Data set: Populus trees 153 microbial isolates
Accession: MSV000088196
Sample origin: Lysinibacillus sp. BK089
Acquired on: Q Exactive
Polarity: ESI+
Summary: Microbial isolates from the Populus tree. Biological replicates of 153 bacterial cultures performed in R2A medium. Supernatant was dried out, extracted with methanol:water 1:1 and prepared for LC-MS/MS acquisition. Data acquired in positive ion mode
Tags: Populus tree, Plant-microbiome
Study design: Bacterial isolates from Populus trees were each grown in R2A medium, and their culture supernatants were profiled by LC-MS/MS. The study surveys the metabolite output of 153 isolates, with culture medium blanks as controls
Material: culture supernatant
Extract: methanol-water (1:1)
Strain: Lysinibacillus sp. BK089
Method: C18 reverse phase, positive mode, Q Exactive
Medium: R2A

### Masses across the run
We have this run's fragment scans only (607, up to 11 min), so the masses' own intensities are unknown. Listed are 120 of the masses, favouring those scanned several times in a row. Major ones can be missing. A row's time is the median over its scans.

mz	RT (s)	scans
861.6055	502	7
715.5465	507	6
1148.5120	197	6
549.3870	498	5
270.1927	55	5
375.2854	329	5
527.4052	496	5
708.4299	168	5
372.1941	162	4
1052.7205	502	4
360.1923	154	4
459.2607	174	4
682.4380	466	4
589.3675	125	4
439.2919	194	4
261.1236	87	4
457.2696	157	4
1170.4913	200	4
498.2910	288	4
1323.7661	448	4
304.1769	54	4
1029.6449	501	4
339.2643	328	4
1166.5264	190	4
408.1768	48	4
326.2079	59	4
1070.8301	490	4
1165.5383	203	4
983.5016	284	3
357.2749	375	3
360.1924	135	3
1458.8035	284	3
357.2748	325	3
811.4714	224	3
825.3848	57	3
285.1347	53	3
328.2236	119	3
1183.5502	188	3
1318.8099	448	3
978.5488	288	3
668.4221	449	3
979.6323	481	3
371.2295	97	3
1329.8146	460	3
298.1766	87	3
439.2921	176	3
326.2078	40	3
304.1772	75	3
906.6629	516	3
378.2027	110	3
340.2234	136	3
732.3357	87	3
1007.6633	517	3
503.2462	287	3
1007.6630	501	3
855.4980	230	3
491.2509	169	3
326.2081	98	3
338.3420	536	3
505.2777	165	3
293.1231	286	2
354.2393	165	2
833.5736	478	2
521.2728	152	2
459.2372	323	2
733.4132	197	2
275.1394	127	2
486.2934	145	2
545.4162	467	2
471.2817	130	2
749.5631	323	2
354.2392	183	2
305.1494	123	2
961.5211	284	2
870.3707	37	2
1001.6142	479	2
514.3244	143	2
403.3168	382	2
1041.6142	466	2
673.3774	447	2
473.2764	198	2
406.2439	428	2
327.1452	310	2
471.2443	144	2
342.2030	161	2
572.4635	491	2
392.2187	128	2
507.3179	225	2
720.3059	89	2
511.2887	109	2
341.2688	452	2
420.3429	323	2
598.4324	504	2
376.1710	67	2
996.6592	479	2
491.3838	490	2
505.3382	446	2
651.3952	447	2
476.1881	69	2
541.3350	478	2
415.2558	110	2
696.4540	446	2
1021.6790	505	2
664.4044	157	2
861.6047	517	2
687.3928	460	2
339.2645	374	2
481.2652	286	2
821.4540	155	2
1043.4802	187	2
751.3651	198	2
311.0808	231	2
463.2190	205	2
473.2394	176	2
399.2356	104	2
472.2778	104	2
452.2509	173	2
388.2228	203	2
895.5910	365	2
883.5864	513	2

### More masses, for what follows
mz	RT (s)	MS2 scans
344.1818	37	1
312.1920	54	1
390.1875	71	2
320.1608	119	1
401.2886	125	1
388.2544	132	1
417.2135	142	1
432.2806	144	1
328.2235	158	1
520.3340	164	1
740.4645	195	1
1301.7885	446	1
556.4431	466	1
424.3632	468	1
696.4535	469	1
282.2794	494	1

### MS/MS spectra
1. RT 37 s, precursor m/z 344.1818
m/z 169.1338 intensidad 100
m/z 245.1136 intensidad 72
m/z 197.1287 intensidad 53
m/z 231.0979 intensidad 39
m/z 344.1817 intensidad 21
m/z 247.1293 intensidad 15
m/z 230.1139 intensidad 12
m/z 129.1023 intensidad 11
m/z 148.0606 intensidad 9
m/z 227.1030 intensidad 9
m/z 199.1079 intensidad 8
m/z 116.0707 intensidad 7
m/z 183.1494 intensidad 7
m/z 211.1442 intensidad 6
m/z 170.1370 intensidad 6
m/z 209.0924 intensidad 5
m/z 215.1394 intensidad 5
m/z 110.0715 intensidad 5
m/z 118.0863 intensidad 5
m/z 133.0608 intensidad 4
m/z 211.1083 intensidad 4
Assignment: Tentatively Pro-Val-Glu, CC(C)C(NC(=O)C1CCCN1)C(=O)NC(CCC(=O)O)C(=O)O or a related isomer (C15H25N3O6, [M+H]+).
Peak formulas, by exact mass:
  344.1817 = C15H26N3O6+ (precursor)
  247.1293 = C10H19N2O5+
  245.1136 = C10H17N2O5+
  231.0979 = C9H15N2O5+
  230.1139 = C9H16N3O4+
  227.1030 = C10H15N2O4+
  215.1394 = C10H19N2O3+
  211.1442 = C11H19N2O2+
  211.1083 = C10H15N2O3+
  209.0924 = C10H13N2O3+
  199.1079 = C9H15N2O3+
  197.1287 = C10H17N2O2+
  183.1494 = C10H19N2O+
  169.1338 = C9H17N2O+
  148.0606 = C5H10NO4+
  133.0608 = C4H9N2O3+
  129.1023 = C6H13N2O+
  118.0863 = C5H12NO2+
  116.0707 = C5H10NO2+
  110.0715 = C5H8N3+

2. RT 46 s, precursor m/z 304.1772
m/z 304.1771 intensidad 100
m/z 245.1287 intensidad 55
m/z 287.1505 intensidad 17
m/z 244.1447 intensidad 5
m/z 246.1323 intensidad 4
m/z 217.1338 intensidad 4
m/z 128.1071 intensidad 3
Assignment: [M+H]+ of C15H21N5O2; probably N=C(N)NCCCC1NC(=O)C(Cc2ccccc2)NC1=O or a near isomer. Class: Carboxylic acids and derivatives.
Peak formulas, by exact mass:
  304.1771 = C15H22N5O2+ (precursor)
  287.1505 = C15H19N4O2+
  245.1287 = C14H17N2O2+
  244.1447 = C14H18N3O+
  217.1338 = C13H17N2O+
  128.1071 = C7H14NO+

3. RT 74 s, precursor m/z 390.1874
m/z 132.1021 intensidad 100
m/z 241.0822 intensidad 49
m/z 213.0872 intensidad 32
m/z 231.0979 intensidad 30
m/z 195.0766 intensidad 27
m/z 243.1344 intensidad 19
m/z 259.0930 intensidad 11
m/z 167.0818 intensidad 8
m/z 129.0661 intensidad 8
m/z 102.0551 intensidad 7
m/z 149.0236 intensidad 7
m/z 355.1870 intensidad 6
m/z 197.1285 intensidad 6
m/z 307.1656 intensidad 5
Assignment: Tentatively Glu-Ile-Glu, CCC(C)C(NC(=O)C(N)CCC(=O)O)C(=O)NC(CCC(=O)O)C(=O)O or a related isomer (C16H27N3O8, [M+H]+).
Peak formulas, by exact mass:
  259.0930 = C10H15N2O6+
  243.1344 = C11H19N2O4+
  241.0822 = C10H13N2O5+
  231.0979 = C9H15N2O5+
  213.0872 = C9H13N2O4+
  197.1285 = C10H17N2O2+
  195.0766 = C9H11N2O3+
  167.0818 = C8H11N2O2+
  149.0236 = C8H5O3+
  132.1021 = C6H14NO2+
  129.0661 = C5H9N2O2+
  102.0551 = C4H8NO2+

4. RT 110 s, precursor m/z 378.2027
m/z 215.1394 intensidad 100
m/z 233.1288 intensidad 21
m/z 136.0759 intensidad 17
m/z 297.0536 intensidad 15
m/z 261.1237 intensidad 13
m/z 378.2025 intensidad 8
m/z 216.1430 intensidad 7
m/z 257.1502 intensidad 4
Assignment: [M+H]+ of C19H27N3O5; probably Tyr-Pro-Val, CC(C)C(NC(=O)C1CCCN1C(=O)C(N)Cc1ccc(O)cc1)C(=O)O or a near isomer. Class: Carboxylic acids and derivatives.
Peak formulas, by exact mass:
  378.2025 = C19H28N3O5+ (precursor)
  261.1237 = C14H17N2O3+
  257.1502 = C12H21N2O4+
  233.1288 = C13H17N2O2+
  215.1394 = C10H19N2O3+
  136.0759 = C8H10NO+

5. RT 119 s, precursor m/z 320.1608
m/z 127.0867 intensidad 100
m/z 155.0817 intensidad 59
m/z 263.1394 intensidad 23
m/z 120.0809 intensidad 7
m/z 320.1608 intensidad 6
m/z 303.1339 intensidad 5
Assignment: [M+H]+ of C16H21N3O4; probably Gly-Pro-Phe, NCC(=O)N1CCCC1C(=O)NC(Cc1ccccc1)C(=O)O or a near isomer. Class: Polypeptides.
Peak formulas, by exact mass:
  320.1608 = C16H22N3O4+ (precursor)
  303.1339 = C16H19N2O4+
  263.1394 = C14H19N2O3+
  155.0817 = C7H11N2O2+
  127.0867 = C6H11N2O+
  120.0809 = C8H10N+

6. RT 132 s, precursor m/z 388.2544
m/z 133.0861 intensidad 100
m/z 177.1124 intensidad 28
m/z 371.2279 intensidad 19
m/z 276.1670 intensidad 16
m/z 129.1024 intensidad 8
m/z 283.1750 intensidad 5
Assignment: [M+NH4]+ of C16H34O9, probably Octaethylene glycol, OCCOCCOCCOCCOCCOCCOCCOCCO. Class: Organooxygen compounds.
Candidates for C16H34O9 [M+NH4]+, with the chance of each:
  0.89 Octaethylene glycol, OCCOCCOCCOCCOCCOCCOCCOCCO
  0.11 other
Peak formulas, by exact mass:
  371.2279 = C16H35O9+
  283.1750 = C12H27O7+
  177.1124 = C8H17O4+
  133.0861 = C6H13O3+

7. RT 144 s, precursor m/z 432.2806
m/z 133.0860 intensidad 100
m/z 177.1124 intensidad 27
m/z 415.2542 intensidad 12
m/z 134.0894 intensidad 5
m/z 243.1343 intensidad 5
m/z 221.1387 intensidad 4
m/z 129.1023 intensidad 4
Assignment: C18H38O10, seen as [M+NH4]+; assigned to Nonaethylene glycol, OCCOCCOCCOCCOCCOCCOCCOCCOCCO. Class: Organooxygen compounds.
Candidates for C18H38O10 [M+NH4]+, with the chance of each:
  0.90 Nonaethylene glycol, OCCOCCOCCOCCOCCOCCOCCOCCOCCO
  0.10 other
Peak formulas, by exact mass:
  415.2542 = C18H39O10+
  221.1387 = C10H21O5+
  177.1124 = C8H17O4+
  133.0860 = C6H13O3+

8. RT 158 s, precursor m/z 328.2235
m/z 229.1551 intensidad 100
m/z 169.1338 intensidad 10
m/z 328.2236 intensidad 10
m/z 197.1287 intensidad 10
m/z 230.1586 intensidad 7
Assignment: Tentatively Diprotin B, CC(C)CC(NC(=O)C1CCCN1C(=O)C(N)C(C)C)C(=O)O or a related isomer (C16H29N3O4, [M+H]+). Class: Carboxylic acids and derivatives.
Candidates for C16H29N3O4 [M+H]+, with the chance of each:
  0.31 Diprotin B, CC(C)CC(NC(=O)C1CCCN1C(=O)C(N)C(C)C)C(=O)O
  0.31 CCC(C)C(NC(=O)C1CCCN1C(=O)C(N)C(C)C)C(=O)O
  0.38 other
Peak formulas, by exact mass:
  328.2236 = C16H30N3O4+ (precursor)
  229.1551 = C11H21N2O3+
  197.1287 = C10H17N2O2+
  169.1338 = C9H17N2O+

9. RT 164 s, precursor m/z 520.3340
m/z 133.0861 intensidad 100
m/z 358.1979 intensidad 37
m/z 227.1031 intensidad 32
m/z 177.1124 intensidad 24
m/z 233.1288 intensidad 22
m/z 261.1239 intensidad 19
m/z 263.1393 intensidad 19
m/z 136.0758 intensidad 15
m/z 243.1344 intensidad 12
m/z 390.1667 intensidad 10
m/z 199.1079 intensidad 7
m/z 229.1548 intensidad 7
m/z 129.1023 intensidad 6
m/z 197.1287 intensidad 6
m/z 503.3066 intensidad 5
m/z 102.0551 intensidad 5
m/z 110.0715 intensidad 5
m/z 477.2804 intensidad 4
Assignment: [M+NH4]+ of C22H46O12; probably undecaethylene glycol, OCCOCCOCCOCCOCCOCCOCCOCCOCCOCCOCCO or a near isomer. Much of the strong signal is not assigned to this ion.

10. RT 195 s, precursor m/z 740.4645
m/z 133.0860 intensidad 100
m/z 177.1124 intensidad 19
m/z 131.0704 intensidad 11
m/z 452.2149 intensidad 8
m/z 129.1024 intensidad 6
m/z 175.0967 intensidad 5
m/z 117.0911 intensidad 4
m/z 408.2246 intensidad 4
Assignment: [M+NH4]+ of C32H66O17; probably HO-PEG16-OH, OCCOCCOCCOCCOCCOCCOCCOCCOCCOCCOCCOCCOCCOCCOCCOCCO or a near isomer. Class: Organooxygen compounds.
Candidates for C32H66O17 [M+NH4]+, with the chance of each:
  0.47 HO-PEG16-OH, OCCOCCOCCOCCOCCOCCOCCOCCOCCOCCOCCOCCOCCOCCOCCOCCO
  0.03 CCOC(O)COCCOCCOCCOCCOCCOCCOCCOCCOCCOCCOCCOCCOCCOCCO
  0.50 other
Peak formulas, by exact mass:
  177.1124 = C8H17O4+
  175.0967 = C8H15O4+
  133.0860 = C6H13O3+
  131.0704 = C6H11O3+
  117.0911 = C6H13O2+

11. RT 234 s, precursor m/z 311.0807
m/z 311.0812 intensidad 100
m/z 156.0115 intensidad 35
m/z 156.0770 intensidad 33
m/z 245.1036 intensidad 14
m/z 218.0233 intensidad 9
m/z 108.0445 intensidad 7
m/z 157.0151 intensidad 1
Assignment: Sulfadimethoxine, C12H14N4O4S, [M+H]+, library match (level 2). SMILES COc1cc(NS(=O)(=O)c2ccc(N)cc2)nc(OC)n1. (Benzenoids / Benzene and substituted derivatives).
Peak formulas, by exact mass:
  311.0812 = C12H15N4O4S+ (precursor)
  245.1036 = C12H13N4O2+
  218.0233 = C6H8N3O4S+
  156.0770 = C6H10N3O2+
  156.0115 = C6H6NO2S+
  108.0445 = C6H6NO+

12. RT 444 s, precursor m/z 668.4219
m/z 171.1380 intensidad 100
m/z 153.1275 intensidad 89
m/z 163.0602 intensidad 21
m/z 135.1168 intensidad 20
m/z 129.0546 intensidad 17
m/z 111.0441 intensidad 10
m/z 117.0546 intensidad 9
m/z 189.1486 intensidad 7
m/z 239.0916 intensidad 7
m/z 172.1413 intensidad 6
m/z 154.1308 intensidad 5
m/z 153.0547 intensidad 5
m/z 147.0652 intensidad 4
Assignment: Tentatively Rha-Rha-C10-C10, CCCCCCCC(CC(=O)O)OC(=O)CC(CCCCCCC)OC1OC(C)C(O)C(O)C1OC1OC(C)C(O)C(O)C1O or a related isomer (C32H58O13, [M+NH4]+).
Candidates for C32H58O13 [M+NH4]+, with the chance of each:
  0.35 Rha-Rha-C10-C10, CCCCCCCC(CC(=O)O)OC(=O)CC(CCCCCCC)OC1OC(C)C(O)C(O)C1OC1OC(C)C(O)C(O)C1O
  0.09 CCCCCCCC(CC(=O)O)OC(=O)CC(CCCCCCC)OC1OC(C)C(O)C(OC2OC(C)C(O)C(O)C2O)C1O
  0.56 other
Peak formulas, by exact mass:
  239.0916 = C12H15O5+
  189.1486 = C10H21O3+
  171.1380 = C10H19O2+
  163.0602 = C6H11O5+
  153.1275 = C10H17O+
  153.0547 = C8H9O3+
  147.0652 = C6H11O4+
  135.1168 = C10H15+
  129.0546 = C6H9O3+
  117.0546 = C5H9O3+
  111.0441 = C6H7O2+

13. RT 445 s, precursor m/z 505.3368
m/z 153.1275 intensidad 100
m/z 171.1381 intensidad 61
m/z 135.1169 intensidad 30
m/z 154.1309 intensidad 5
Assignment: Level 2: Rha-C10-C10 | C26H48O9 | [M+H]+ | CCCCCCCC(CC(=O)OC(CCCCCCC)CC(=O)O)OC1OC(C)C(O)C(O)C1O Regioisomers cannot be ruled out by MS2. Belongs to Fatty Acyls.
Peak formulas, by exact mass:
  171.1381 = C10H19O2+
  153.1275 = C10H17O+
  135.1169 = C10H15+

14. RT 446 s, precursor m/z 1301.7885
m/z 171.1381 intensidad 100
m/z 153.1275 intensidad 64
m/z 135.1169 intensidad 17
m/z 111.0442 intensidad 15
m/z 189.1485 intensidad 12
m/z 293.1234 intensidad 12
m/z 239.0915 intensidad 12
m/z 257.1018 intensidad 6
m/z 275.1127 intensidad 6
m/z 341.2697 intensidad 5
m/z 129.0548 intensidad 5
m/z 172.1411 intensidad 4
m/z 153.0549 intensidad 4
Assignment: Comes out with scan 12, and together they fit one molecule, C32H58O13, as [M+NH4]+ there and [2M+H]+ here. Tentatively Rha-Rha-C10-C10, CCCCCCCC(CC(=O)O)OC(=O)CC(CCCCCCC)OC1OC(C)C(O)C(O)C1OC1OC(C)C(O)C(O)C1O or a related isomer (C32H58O13, [2M+H]+). Class: Fatty Acyls. Another ion of the same compound would help confirm this.
Peak formulas, by exact mass:
  341.2697 = C20H37O4+
  293.1234 = C12H21O8+
  275.1127 = C12H19O7+
  257.1018 = C12H17O6+
  239.0915 = C12H15O5+
  189.1485 = C10H21O3+
  171.1381 = C10H19O2+
  153.1275 = C10H17O+
  153.0549 = C8H9O3+
  135.1169 = C10H15+
  129.0548 = C6H9O3+
  111.0442 = C6H7O2+

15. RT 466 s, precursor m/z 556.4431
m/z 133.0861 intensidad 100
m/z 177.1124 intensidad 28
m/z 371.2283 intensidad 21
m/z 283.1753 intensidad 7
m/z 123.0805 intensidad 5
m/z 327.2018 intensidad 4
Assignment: Tentatively Octaethylene glycol monododecyl ether, CCCCCCCCCCCCOCCOCCOCCOCCOCCOCCOCCOCCO or a related isomer (C28H58O9, [M+NH4]+). Class: Organooxygen compounds.
Peak formulas, by exact mass:
  371.2283 = C16H35O9+
  327.2018 = C14H31O8+
  283.1753 = C12H27O7+
  177.1124 = C8H17O4+
  133.0861 = C6H13O3+
  123.0805 = C8H11O+

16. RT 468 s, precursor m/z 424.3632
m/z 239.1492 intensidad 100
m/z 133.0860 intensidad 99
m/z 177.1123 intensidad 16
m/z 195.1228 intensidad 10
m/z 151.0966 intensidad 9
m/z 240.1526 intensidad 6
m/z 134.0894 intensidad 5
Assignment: [M+NH4]+ of C22H46O6; probably Laureth-5, CCCCCCCCCCCCOCCOCCOCCOCCOCCO or a near isomer. Class: Organooxygen compounds.
Candidates for C22H46O6 [M+NH4]+, with the chance of each:
  0.44 Laureth-5, CCCCCCCCCCCCOCCOCCOCCOCCOCCO
  0.17 CCCCCCCCCCC(C)OCCOCCOCCOCCOCCO
  0.04 CCCCCCCCCC(CC)OCCOCCOCCOCCOCCO
  0.03 CCCCCCCC(CCCC)OCCOCCOCCOCCOCCO
  0.32 other
Peak formulas, by exact mass:
  239.1492 = C10H23O6+
  195.1228 = C8H19O5+
  151.0966 = C6H15O4+

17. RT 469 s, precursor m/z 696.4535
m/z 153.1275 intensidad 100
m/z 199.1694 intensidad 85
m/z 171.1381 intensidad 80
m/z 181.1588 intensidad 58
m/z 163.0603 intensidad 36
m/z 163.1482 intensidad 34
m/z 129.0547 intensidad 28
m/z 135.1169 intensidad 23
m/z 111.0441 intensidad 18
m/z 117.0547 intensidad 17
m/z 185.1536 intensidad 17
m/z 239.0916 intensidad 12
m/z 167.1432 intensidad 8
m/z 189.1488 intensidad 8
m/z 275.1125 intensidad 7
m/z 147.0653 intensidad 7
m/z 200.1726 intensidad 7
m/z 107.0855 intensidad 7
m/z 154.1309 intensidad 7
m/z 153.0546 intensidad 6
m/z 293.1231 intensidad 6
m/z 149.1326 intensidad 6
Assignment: Tentatively CCCCCCCCCC(CC(=O)OC(CCCCCCC)CC(=O)O)OC1OC(C)C(O)C(O)C1OC1OC(C)C(O)C(O)C1O or a related isomer (C34H62O13, [M+NH4]+).
Peak formulas, by exact mass:
  293.1231 = C12H21O8+
  275.1125 = C12H19O7+
  239.0916 = C12H15O5+
  199.1694 = C12H23O2+
  189.1488 = C10H21O3+
  185.1536 = C11H21O2+
  181.1588 = C12H21O+
  171.1381 = C10H19O2+
  167.1432 = C11H19O+
  163.1482 = C12H19+
  163.0603 = C6H11O5+
  153.1275 = C10H17O+
  153.0546 = C8H9O3+
  149.1326 = C11H17+
  147.0653 = C6H11O4+
  135.1169 = C10H15+
  129.0547 = C6H9O3+
  117.0547 = C5H9O3+
  111.0441 = C6H7O2+
  107.0855 = C8H11+

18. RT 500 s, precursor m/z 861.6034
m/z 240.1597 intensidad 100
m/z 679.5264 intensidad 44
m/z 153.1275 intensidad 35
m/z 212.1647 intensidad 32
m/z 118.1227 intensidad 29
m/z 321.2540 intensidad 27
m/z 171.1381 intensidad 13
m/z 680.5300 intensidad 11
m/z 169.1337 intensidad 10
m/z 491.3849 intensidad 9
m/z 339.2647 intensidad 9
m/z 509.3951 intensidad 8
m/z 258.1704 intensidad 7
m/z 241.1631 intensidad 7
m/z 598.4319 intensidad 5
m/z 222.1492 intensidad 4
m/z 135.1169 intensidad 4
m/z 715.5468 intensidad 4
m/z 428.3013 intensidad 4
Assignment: Tentatively CCCCCCCC(CC(=O)NC(CO)C(=O)NC(CO)CC(C)C)OC(=O)CC(CCCCCCC)OC(=O)CC(CCCCCCC)OC1OC(C)C(O)C(O)C1O or a related isomer (C45H84N2O13, [M+H]+).
Candidates for C45H84N2O13 [M+H]+, with the chance of each:
  0.11 CCCCCCCC(CC(=O)NC(CO)C(=O)NC(CO)CC(C)C)OC(=O)CC(CCCCCCC)OC(=O)CC(CCCCCCC)OC1OC(C)C(O)C(O)C1O
  0.89 other
Peak formulas, by exact mass:
  715.5468 = C39H75N2O9+
  679.5264 = C39H71N2O7+
  598.4319 = C33H60NO8+
  509.3951 = C29H53N2O5+
  491.3849 = C29H51N2O4+
  428.3013 = C23H42NO6+
  339.2647 = C19H35N2O3+
  321.2540 = C19H33N2O2+
  258.1704 = C13H24NO4+
  240.1597 = C13H22NO3+
  222.1492 = C13H20NO2+
  212.1647 = C12H22NO2+
  171.1381 = C10H19O2+
  169.1337 = C9H17N2O+
  153.1275 = C10H17O+
  135.1169 = C10H15+
  118.1227 = C6H16NO+

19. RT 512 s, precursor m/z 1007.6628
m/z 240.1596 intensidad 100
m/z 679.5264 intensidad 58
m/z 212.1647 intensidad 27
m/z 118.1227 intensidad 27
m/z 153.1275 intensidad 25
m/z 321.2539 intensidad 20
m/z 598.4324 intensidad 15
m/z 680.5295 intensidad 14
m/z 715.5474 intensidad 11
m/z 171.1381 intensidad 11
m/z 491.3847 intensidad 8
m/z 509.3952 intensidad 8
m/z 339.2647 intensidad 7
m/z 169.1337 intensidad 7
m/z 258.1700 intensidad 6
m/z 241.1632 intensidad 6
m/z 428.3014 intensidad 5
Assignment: Tentatively CCCCCCCC(CC(=O)NC(CO)C(=O)NC(CO)CC(C)C)OC(=O)CC(CCCCCCC)OC(=O)CC(CCCCCCC)OC1OC(C)C(O)C(OC2OC(C)C(O)C(O)C2O)C1O or a related isomer (C51H94N2O17, [M+H]+). Class: Fatty Acyls.
Candidates for C51H94N2O17 [M+H]+, with the chance of each:
  0.19 CCCCCCCC(CC(=O)NC(CO)C(=O)NC(CO)CC(C)C)OC(=O)CC(CCCCCCC)OC(=O)CC(CCCCCCC)OC1OC(C)C(O)C(OC2OC(C)C(O)C(O)C2O)C1O
  0.81 other
Peak formulas, by exact mass:
  715.5474 = C39H75N2O9+
  679.5264 = C39H71N2O7+
  598.4324 = C33H60NO8+
  509.3952 = C29H53N2O5+
  491.3847 = C29H51N2O4+
  428.3014 = C23H42NO6+
  339.2647 = C19H35N2O3+
  321.2539 = C19H33N2O2+
  258.1700 = C13H24NO4+
  240.1596 = C13H22NO3+
  212.1647 = C12H22NO2+
  171.1381 = C10H19O2+
  169.1337 = C9H17N2O+
  153.1275 = C10H17O+
  118.1227 = C6H16NO+

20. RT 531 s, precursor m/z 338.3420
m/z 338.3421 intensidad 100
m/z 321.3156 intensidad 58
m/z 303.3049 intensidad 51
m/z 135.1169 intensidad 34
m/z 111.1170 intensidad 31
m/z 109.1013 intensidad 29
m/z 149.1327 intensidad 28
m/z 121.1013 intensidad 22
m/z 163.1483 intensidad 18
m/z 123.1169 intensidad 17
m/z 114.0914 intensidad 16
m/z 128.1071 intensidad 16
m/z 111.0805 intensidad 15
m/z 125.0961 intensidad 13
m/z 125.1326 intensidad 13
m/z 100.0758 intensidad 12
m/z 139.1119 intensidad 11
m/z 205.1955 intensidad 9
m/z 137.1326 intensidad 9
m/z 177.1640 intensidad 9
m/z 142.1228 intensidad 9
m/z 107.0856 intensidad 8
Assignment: Lipid FA 22:1 amide (C22H43NO, [M+H]+), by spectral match. Double-bond position and branching are not determined. Compound class: fatty acid amide.
Peak formulas, by exact mass:
  338.3421 = C22H44NO+ (precursor)
  321.3156 = C22H41O+
  303.3049 = C22H39+
  177.1640 = C13H21+
  163.1483 = C12H19+
  149.1327 = C11H17+
  142.1228 = C8H16NO+
  139.1119 = C9H15O+
  137.1326 = C10H17+
  135.1169 = C10H15+
  128.1071 = C7H14NO+
  125.1326 = C9H17+
  123.1169 = C9H15+
  121.1013 = C9H13+
  114.0914 = C6H12NO+
  111.1170 = C8H15+
  109.1013 = C8H13+

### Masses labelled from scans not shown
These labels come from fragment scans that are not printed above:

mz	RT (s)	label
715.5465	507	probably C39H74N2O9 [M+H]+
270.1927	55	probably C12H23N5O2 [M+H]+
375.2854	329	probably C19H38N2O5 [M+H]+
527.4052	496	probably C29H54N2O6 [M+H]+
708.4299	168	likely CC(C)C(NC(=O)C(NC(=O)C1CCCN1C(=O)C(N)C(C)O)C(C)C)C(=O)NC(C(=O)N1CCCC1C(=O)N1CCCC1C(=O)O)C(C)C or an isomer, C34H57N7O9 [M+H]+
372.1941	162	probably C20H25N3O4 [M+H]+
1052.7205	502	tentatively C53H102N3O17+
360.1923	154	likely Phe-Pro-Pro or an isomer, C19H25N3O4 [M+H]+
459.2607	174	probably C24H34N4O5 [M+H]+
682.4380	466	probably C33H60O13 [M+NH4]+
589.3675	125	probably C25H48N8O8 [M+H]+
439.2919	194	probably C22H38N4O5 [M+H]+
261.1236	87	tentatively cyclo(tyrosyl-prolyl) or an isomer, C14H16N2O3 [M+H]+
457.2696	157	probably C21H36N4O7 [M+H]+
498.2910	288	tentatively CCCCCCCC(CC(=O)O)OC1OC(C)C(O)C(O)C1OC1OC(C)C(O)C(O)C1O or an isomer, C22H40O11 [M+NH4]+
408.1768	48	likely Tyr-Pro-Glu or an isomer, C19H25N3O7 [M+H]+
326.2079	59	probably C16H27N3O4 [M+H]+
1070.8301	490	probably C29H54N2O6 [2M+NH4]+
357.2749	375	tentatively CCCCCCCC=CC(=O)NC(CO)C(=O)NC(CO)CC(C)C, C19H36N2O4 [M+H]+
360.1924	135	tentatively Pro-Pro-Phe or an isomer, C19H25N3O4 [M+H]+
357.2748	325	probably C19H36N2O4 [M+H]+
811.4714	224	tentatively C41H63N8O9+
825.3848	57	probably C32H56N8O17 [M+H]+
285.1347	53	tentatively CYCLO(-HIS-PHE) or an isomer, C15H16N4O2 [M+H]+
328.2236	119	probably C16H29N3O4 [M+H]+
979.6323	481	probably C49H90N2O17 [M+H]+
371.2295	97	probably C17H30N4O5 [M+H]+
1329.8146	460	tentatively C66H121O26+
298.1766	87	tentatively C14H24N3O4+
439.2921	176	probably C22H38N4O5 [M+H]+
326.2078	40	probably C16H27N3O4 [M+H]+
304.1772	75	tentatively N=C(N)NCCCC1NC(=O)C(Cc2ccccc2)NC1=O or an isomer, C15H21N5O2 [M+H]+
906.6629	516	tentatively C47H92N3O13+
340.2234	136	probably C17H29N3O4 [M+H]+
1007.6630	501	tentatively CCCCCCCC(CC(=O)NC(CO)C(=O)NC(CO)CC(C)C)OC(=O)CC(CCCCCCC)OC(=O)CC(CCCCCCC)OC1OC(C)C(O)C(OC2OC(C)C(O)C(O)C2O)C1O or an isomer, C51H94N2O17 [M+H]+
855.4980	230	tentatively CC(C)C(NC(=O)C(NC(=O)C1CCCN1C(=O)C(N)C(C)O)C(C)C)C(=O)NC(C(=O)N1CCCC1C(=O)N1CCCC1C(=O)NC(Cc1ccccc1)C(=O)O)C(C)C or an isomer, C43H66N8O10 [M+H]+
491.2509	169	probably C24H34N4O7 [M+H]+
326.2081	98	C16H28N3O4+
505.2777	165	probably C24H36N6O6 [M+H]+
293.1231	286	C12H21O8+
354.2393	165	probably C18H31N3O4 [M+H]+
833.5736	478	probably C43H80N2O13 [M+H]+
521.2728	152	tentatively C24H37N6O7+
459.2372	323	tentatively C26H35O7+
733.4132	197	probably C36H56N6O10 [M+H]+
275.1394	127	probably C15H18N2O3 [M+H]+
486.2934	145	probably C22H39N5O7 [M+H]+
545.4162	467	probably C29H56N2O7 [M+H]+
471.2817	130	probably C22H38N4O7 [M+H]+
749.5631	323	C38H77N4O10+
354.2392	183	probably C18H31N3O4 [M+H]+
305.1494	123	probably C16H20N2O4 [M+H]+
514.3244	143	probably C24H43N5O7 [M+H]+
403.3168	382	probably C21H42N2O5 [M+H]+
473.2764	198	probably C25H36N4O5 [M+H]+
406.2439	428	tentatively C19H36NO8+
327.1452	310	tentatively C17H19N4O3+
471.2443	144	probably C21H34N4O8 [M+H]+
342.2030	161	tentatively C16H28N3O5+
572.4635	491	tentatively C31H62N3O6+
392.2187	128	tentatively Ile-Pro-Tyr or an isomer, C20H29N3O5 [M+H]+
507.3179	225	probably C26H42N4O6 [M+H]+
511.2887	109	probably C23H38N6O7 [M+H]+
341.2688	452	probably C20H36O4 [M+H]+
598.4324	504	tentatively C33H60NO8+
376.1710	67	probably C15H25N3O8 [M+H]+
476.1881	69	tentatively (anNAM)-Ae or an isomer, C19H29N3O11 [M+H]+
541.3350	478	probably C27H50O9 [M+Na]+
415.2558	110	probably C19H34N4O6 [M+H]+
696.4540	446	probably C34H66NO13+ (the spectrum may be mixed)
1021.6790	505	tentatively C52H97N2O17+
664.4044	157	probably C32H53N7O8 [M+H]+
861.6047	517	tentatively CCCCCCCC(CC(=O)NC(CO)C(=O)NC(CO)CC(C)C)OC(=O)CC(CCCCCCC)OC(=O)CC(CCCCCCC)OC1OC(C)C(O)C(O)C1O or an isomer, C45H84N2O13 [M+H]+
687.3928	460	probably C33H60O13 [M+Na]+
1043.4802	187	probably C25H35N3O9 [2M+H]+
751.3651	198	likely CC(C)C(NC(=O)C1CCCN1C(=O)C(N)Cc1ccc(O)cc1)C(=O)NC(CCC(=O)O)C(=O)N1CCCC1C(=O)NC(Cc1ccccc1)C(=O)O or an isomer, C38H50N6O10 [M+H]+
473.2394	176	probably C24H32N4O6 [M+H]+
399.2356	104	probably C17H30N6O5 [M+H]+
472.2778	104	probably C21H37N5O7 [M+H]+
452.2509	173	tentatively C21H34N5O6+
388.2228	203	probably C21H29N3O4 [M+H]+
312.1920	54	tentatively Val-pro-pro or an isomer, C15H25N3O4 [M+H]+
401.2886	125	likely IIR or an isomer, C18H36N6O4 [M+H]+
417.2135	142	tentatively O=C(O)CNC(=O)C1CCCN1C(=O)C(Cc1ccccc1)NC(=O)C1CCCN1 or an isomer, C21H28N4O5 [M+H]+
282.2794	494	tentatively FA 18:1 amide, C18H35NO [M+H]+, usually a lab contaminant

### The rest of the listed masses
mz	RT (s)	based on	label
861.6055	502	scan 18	tentatively CCCCCCCC(CC(=O)NC(CO)C(=O)NC(CO)CC(C)C)OC(=O)CC(CCCCCCC)OC(=O)CC(CCCCCCC)OC1OC(C)C(O)C(O)C1O or an isomer, C45H84N2O13 [M+H]+
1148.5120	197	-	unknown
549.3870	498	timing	probably [M+Na]+ of the molecule that gives 527.4052 (C29H54N2O6)
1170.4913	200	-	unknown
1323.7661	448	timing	probably [2M+Na]+ of the molecule that gives 668.4221 (tentatively Rha-Rha-C10-C10 or an isomer)
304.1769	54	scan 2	likely N=C(N)NCCCC1NC(=O)C(Cc2ccccc2)NC1=O or an isomer, C15H21N5O2 [M+H]+
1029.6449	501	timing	probably [M+Na]+ of the molecule that gives 1007.6630 (C51H94N2O17)
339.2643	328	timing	probably [M+H-2H2O]+ of the molecule that gives 375.2854 (C19H38N2O5)
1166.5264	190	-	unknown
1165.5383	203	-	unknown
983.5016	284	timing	probably [2M+Na]+ of the molecule that gives 498.2910 (C22H40O11)
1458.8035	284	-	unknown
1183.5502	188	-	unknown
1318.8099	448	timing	probably [2M+NH4]+ of the molecule that gives 668.4221 (tentatively Rha-Rha-C10-C10 or an isomer)
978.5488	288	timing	probably [2M+NH4]+ of the molecule that gives 498.2910 (C22H40O11)
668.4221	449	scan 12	tentatively Rha-Rha-C10-C10 or an isomer, C32H58O13 [M+NH4]+
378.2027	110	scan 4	likely Tyr-Pro-Val or an isomer, C19H27N3O5 [M+H]+
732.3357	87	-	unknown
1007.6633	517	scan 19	tentatively CCCCCCCC(CC(=O)NC(CO)C(=O)NC(CO)CC(C)C)OC(=O)CC(CCCCCCC)OC(=O)CC(CCCCCCC)OC1OC(C)C(O)C(OC2OC(C)C(O)C(O)C2O)C1O or an isomer, C51H94N2O17 [M+H]+
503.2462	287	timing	probably [M+Na]+ of the molecule that gives 498.2910 (C22H40O11)
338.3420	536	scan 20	putatively FA 22:1 amide, C22H43NO [M+H]+, usually a lab contaminant
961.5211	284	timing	probably [2M+H]+ of the molecule that gives 498.2910 (C22H40O11)
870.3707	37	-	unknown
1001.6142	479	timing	probably [M+Na]+ of the molecule that gives 979.6323 (C49H90N2O17)
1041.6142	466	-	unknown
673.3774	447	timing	probably [M+Na]+ of the molecule that gives 668.4221 (tentatively Rha-Rha-C10-C10 or an isomer)
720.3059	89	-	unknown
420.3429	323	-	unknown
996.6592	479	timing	probably [M+NH4]+ of the molecule that gives 979.6323 (C49H90N2O17)
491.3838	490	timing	probably [M+H-2H2O]+ of the molecule that gives 1070.8301 (C29H54N2O6)
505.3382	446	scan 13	putatively Rha-C10-C10 or an isomer, C26H48O9 [M+H]+
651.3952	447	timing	probably [M+H]+ of the molecule that gives 668.4221 (tentatively Rha-Rha-C10-C10 or an isomer)
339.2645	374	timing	probably [M+H-H2O]+ of the molecule that gives 357.2749 (tentatively CCCCCCCC=CC(=O)NC(CO)C(=O)NC(CO)CC(C)C)
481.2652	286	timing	probably [M+H]+ of the molecule that gives 498.2910 (C22H40O11)
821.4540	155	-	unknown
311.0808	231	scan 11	putatively Sulfadimethoxine, C12H14N4O4S [M+H]+, often an added standard
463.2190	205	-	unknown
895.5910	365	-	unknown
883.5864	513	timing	probably [M+Na]+ of the molecule that gives 861.6047 (C45H84N2O13)
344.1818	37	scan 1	tentatively Pro-Val-Glu or an isomer, C15H25N3O6 [M+H]+
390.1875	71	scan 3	tentatively Glu-Ile-Glu or an isomer, C16H27N3O8 [M+H]+
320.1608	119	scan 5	likely Gly-Pro-Phe or an isomer, C16H21N3O4 [M+H]+
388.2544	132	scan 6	likely Octaethylene glycol, C16H34O9 [M+NH4]+, usually a lab contaminant
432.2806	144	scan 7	Nonaethylene glycol, C18H38O10 [M+NH4]+, usually a lab contaminant
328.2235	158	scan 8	tentatively Diprotin B or an isomer, C16H29N3O4 [M+H]+
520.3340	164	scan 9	likely undecaethylene glycol or an isomer, C22H46O12 [M+NH4]+ (the spectrum may be mixed), usually a lab contaminant
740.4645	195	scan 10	likely HO-PEG16-OH or an isomer, C32H66O17 [M+NH4]+, usually a lab contaminant
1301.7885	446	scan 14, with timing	probably [2M+H]+ of the molecule that gives 668.4221 (tentatively Rha-Rha-C10-C10 or an isomer)
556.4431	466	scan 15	tentatively Octaethylene glycol monododecyl ether or an isomer, C28H58O9 [M+NH4]+, usually a lab contaminant
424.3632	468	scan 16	likely Laureth-5 or an isomer, C22H46O6 [M+NH4]+, usually a lab contaminant
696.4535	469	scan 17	tentatively CCCCCCCCCC(CC(=O)OC(CCCCCCC)CC(=O)O)OC1OC(C)C(O)C(O)C1OC1OC(C)C(O)C(O)C1O or an isomer, C34H62O13 [M+NH4]+

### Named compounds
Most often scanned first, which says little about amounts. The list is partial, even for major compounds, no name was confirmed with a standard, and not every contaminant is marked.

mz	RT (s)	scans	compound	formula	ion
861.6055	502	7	tentatively CCCCCCCC(CC(=O)NC(CO)C(=O)NC(CO)CC(C)C)OC(=O)CC(CCCCCCC)OC(=O)CC(CCCCCCC)OC1OC(C)C(O)C(O)C1O or an isomer	C45H84N2O13	[M+H]+
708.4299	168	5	likely CC(C)C(NC(=O)C(NC(=O)C1CCCN1C(=O)C(N)C(C)O)C(C)C)C(=O)NC(C(=O)N1CCCC1C(=O)N1CCCC1C(=O)O)C(C)C or an isomer	C34H57N7O9	[M+H]+
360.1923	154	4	likely Phe-Pro-Pro or an isomer	C19H25N3O4	[M+H]+
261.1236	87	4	tentatively cyclo(tyrosyl-prolyl) or an isomer	C14H16N2O3	[M+H]+
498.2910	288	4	tentatively CCCCCCCC(CC(=O)O)OC1OC(C)C(O)C(O)C1OC1OC(C)C(O)C(O)C1O or an isomer	C22H40O11	[M+NH4]+
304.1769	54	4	likely N=C(N)NCCCC1NC(=O)C(Cc2ccccc2)NC1=O or an isomer	C15H21N5O2	[M+H]+
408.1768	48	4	likely Tyr-Pro-Glu or an isomer	C19H25N3O7	[M+H]+
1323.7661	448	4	tentatively Rha-Rha-C10-C10 or an isomer	C32H58O13	probably [2M+Na]+
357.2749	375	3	tentatively CCCCCCCC=CC(=O)NC(CO)C(=O)NC(CO)CC(C)C	C19H36N2O4	[M+H]+
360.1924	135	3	tentatively Pro-Pro-Phe or an isomer	C19H25N3O4	[M+H]+
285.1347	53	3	tentatively CYCLO(-HIS-PHE) or an isomer	C15H16N4O2	[M+H]+
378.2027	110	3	likely Tyr-Pro-Val or an isomer	C19H27N3O5	[M+H]+
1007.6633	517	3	tentatively CCCCCCCC(CC(=O)NC(CO)C(=O)NC(CO)CC(C)C)OC(=O)CC(CCCCCCC)OC(=O)CC(CCCCCCC)OC1OC(C)C(O)C(OC2OC(C)C(O)C(O)C2O)C1O or an isomer	C51H94N2O17	[M+H]+
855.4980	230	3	tentatively CC(C)C(NC(=O)C(NC(=O)C1CCCN1C(=O)C(N)C(C)O)C(C)C)C(=O)NC(C(=O)N1CCCC1C(=O)N1CCCC1C(=O)NC(Cc1ccccc1)C(=O)O)C(C)C or an isomer	C43H66N8O10	[M+H]+
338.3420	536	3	putatively FA 22:1 amide, usually a lab contaminant	C22H43NO	[M+H]+
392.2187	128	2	tentatively Ile-Pro-Tyr or an isomer	C20H29N3O5	[M+H]+
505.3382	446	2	putatively Rha-C10-C10 or an isomer	C26H48O9	[M+H]+
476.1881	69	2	tentatively (anNAM)-Ae or an isomer	C19H29N3O11	[M+H]+
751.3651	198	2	likely CC(C)C(NC(=O)C1CCCN1C(=O)C(N)Cc1ccc(O)cc1)C(=O)NC(CCC(=O)O)C(=O)N1CCCC1C(=O)NC(Cc1ccccc1)C(=O)O or an isomer	C38H50N6O10	[M+H]+
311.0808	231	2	putatively Sulfadimethoxine, often an added standard	C12H14N4O4S	[M+H]+
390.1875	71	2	tentatively Glu-Ile-Glu or an isomer	C16H27N3O8	[M+H]+
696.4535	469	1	tentatively CCCCCCCCCC(CC(=O)OC(CCCCCCC)CC(=O)O)OC1OC(C)C(O)C(O)C1OC1OC(C)C(O)C(O)C1O or an isomer	C34H62O13	[M+NH4]+
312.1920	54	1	tentatively Val-pro-pro or an isomer	C15H25N3O4	[M+H]+
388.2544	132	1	likely Octaethylene glycol, usually a lab contaminant	C16H34O9	[M+NH4]+
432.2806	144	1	Nonaethylene glycol, usually a lab contaminant	C18H38O10	[M+NH4]+
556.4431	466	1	tentatively Octaethylene glycol monododecyl ether or an isomer, usually a lab contaminant	C28H58O9	[M+NH4]+
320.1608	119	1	likely Gly-Pro-Phe or an isomer	C16H21N3O4	[M+H]+
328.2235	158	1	tentatively Diprotin B or an isomer	C16H29N3O4	[M+H]+
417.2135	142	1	tentatively O=C(O)CNC(=O)C1CCCN1C(=O)C(Cc1ccccc1)NC(=O)C1CCCN1 or an isomer	C21H28N4O5	[M+H]+
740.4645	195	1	likely HO-PEG16-OH or an isomer, usually a lab contaminant	C32H66O17	[M+NH4]+
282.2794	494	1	tentatively FA 18:1 amide, usually a lab contaminant	C18H35NO	[M+H]+
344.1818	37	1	tentatively Pro-Val-Glu or an isomer	C15H25N3O6	[M+H]+
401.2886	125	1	likely IIR or an isomer	C18H36N6O4	[M+H]+
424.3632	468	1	likely Laureth-5 or an isomer, usually a lab contaminant	C22H46O6	[M+NH4]+
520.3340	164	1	likely undecaethylene glycol or an isomer (the spectrum may be mixed), usually a lab contaminant	C22H46O12	[M+NH4]+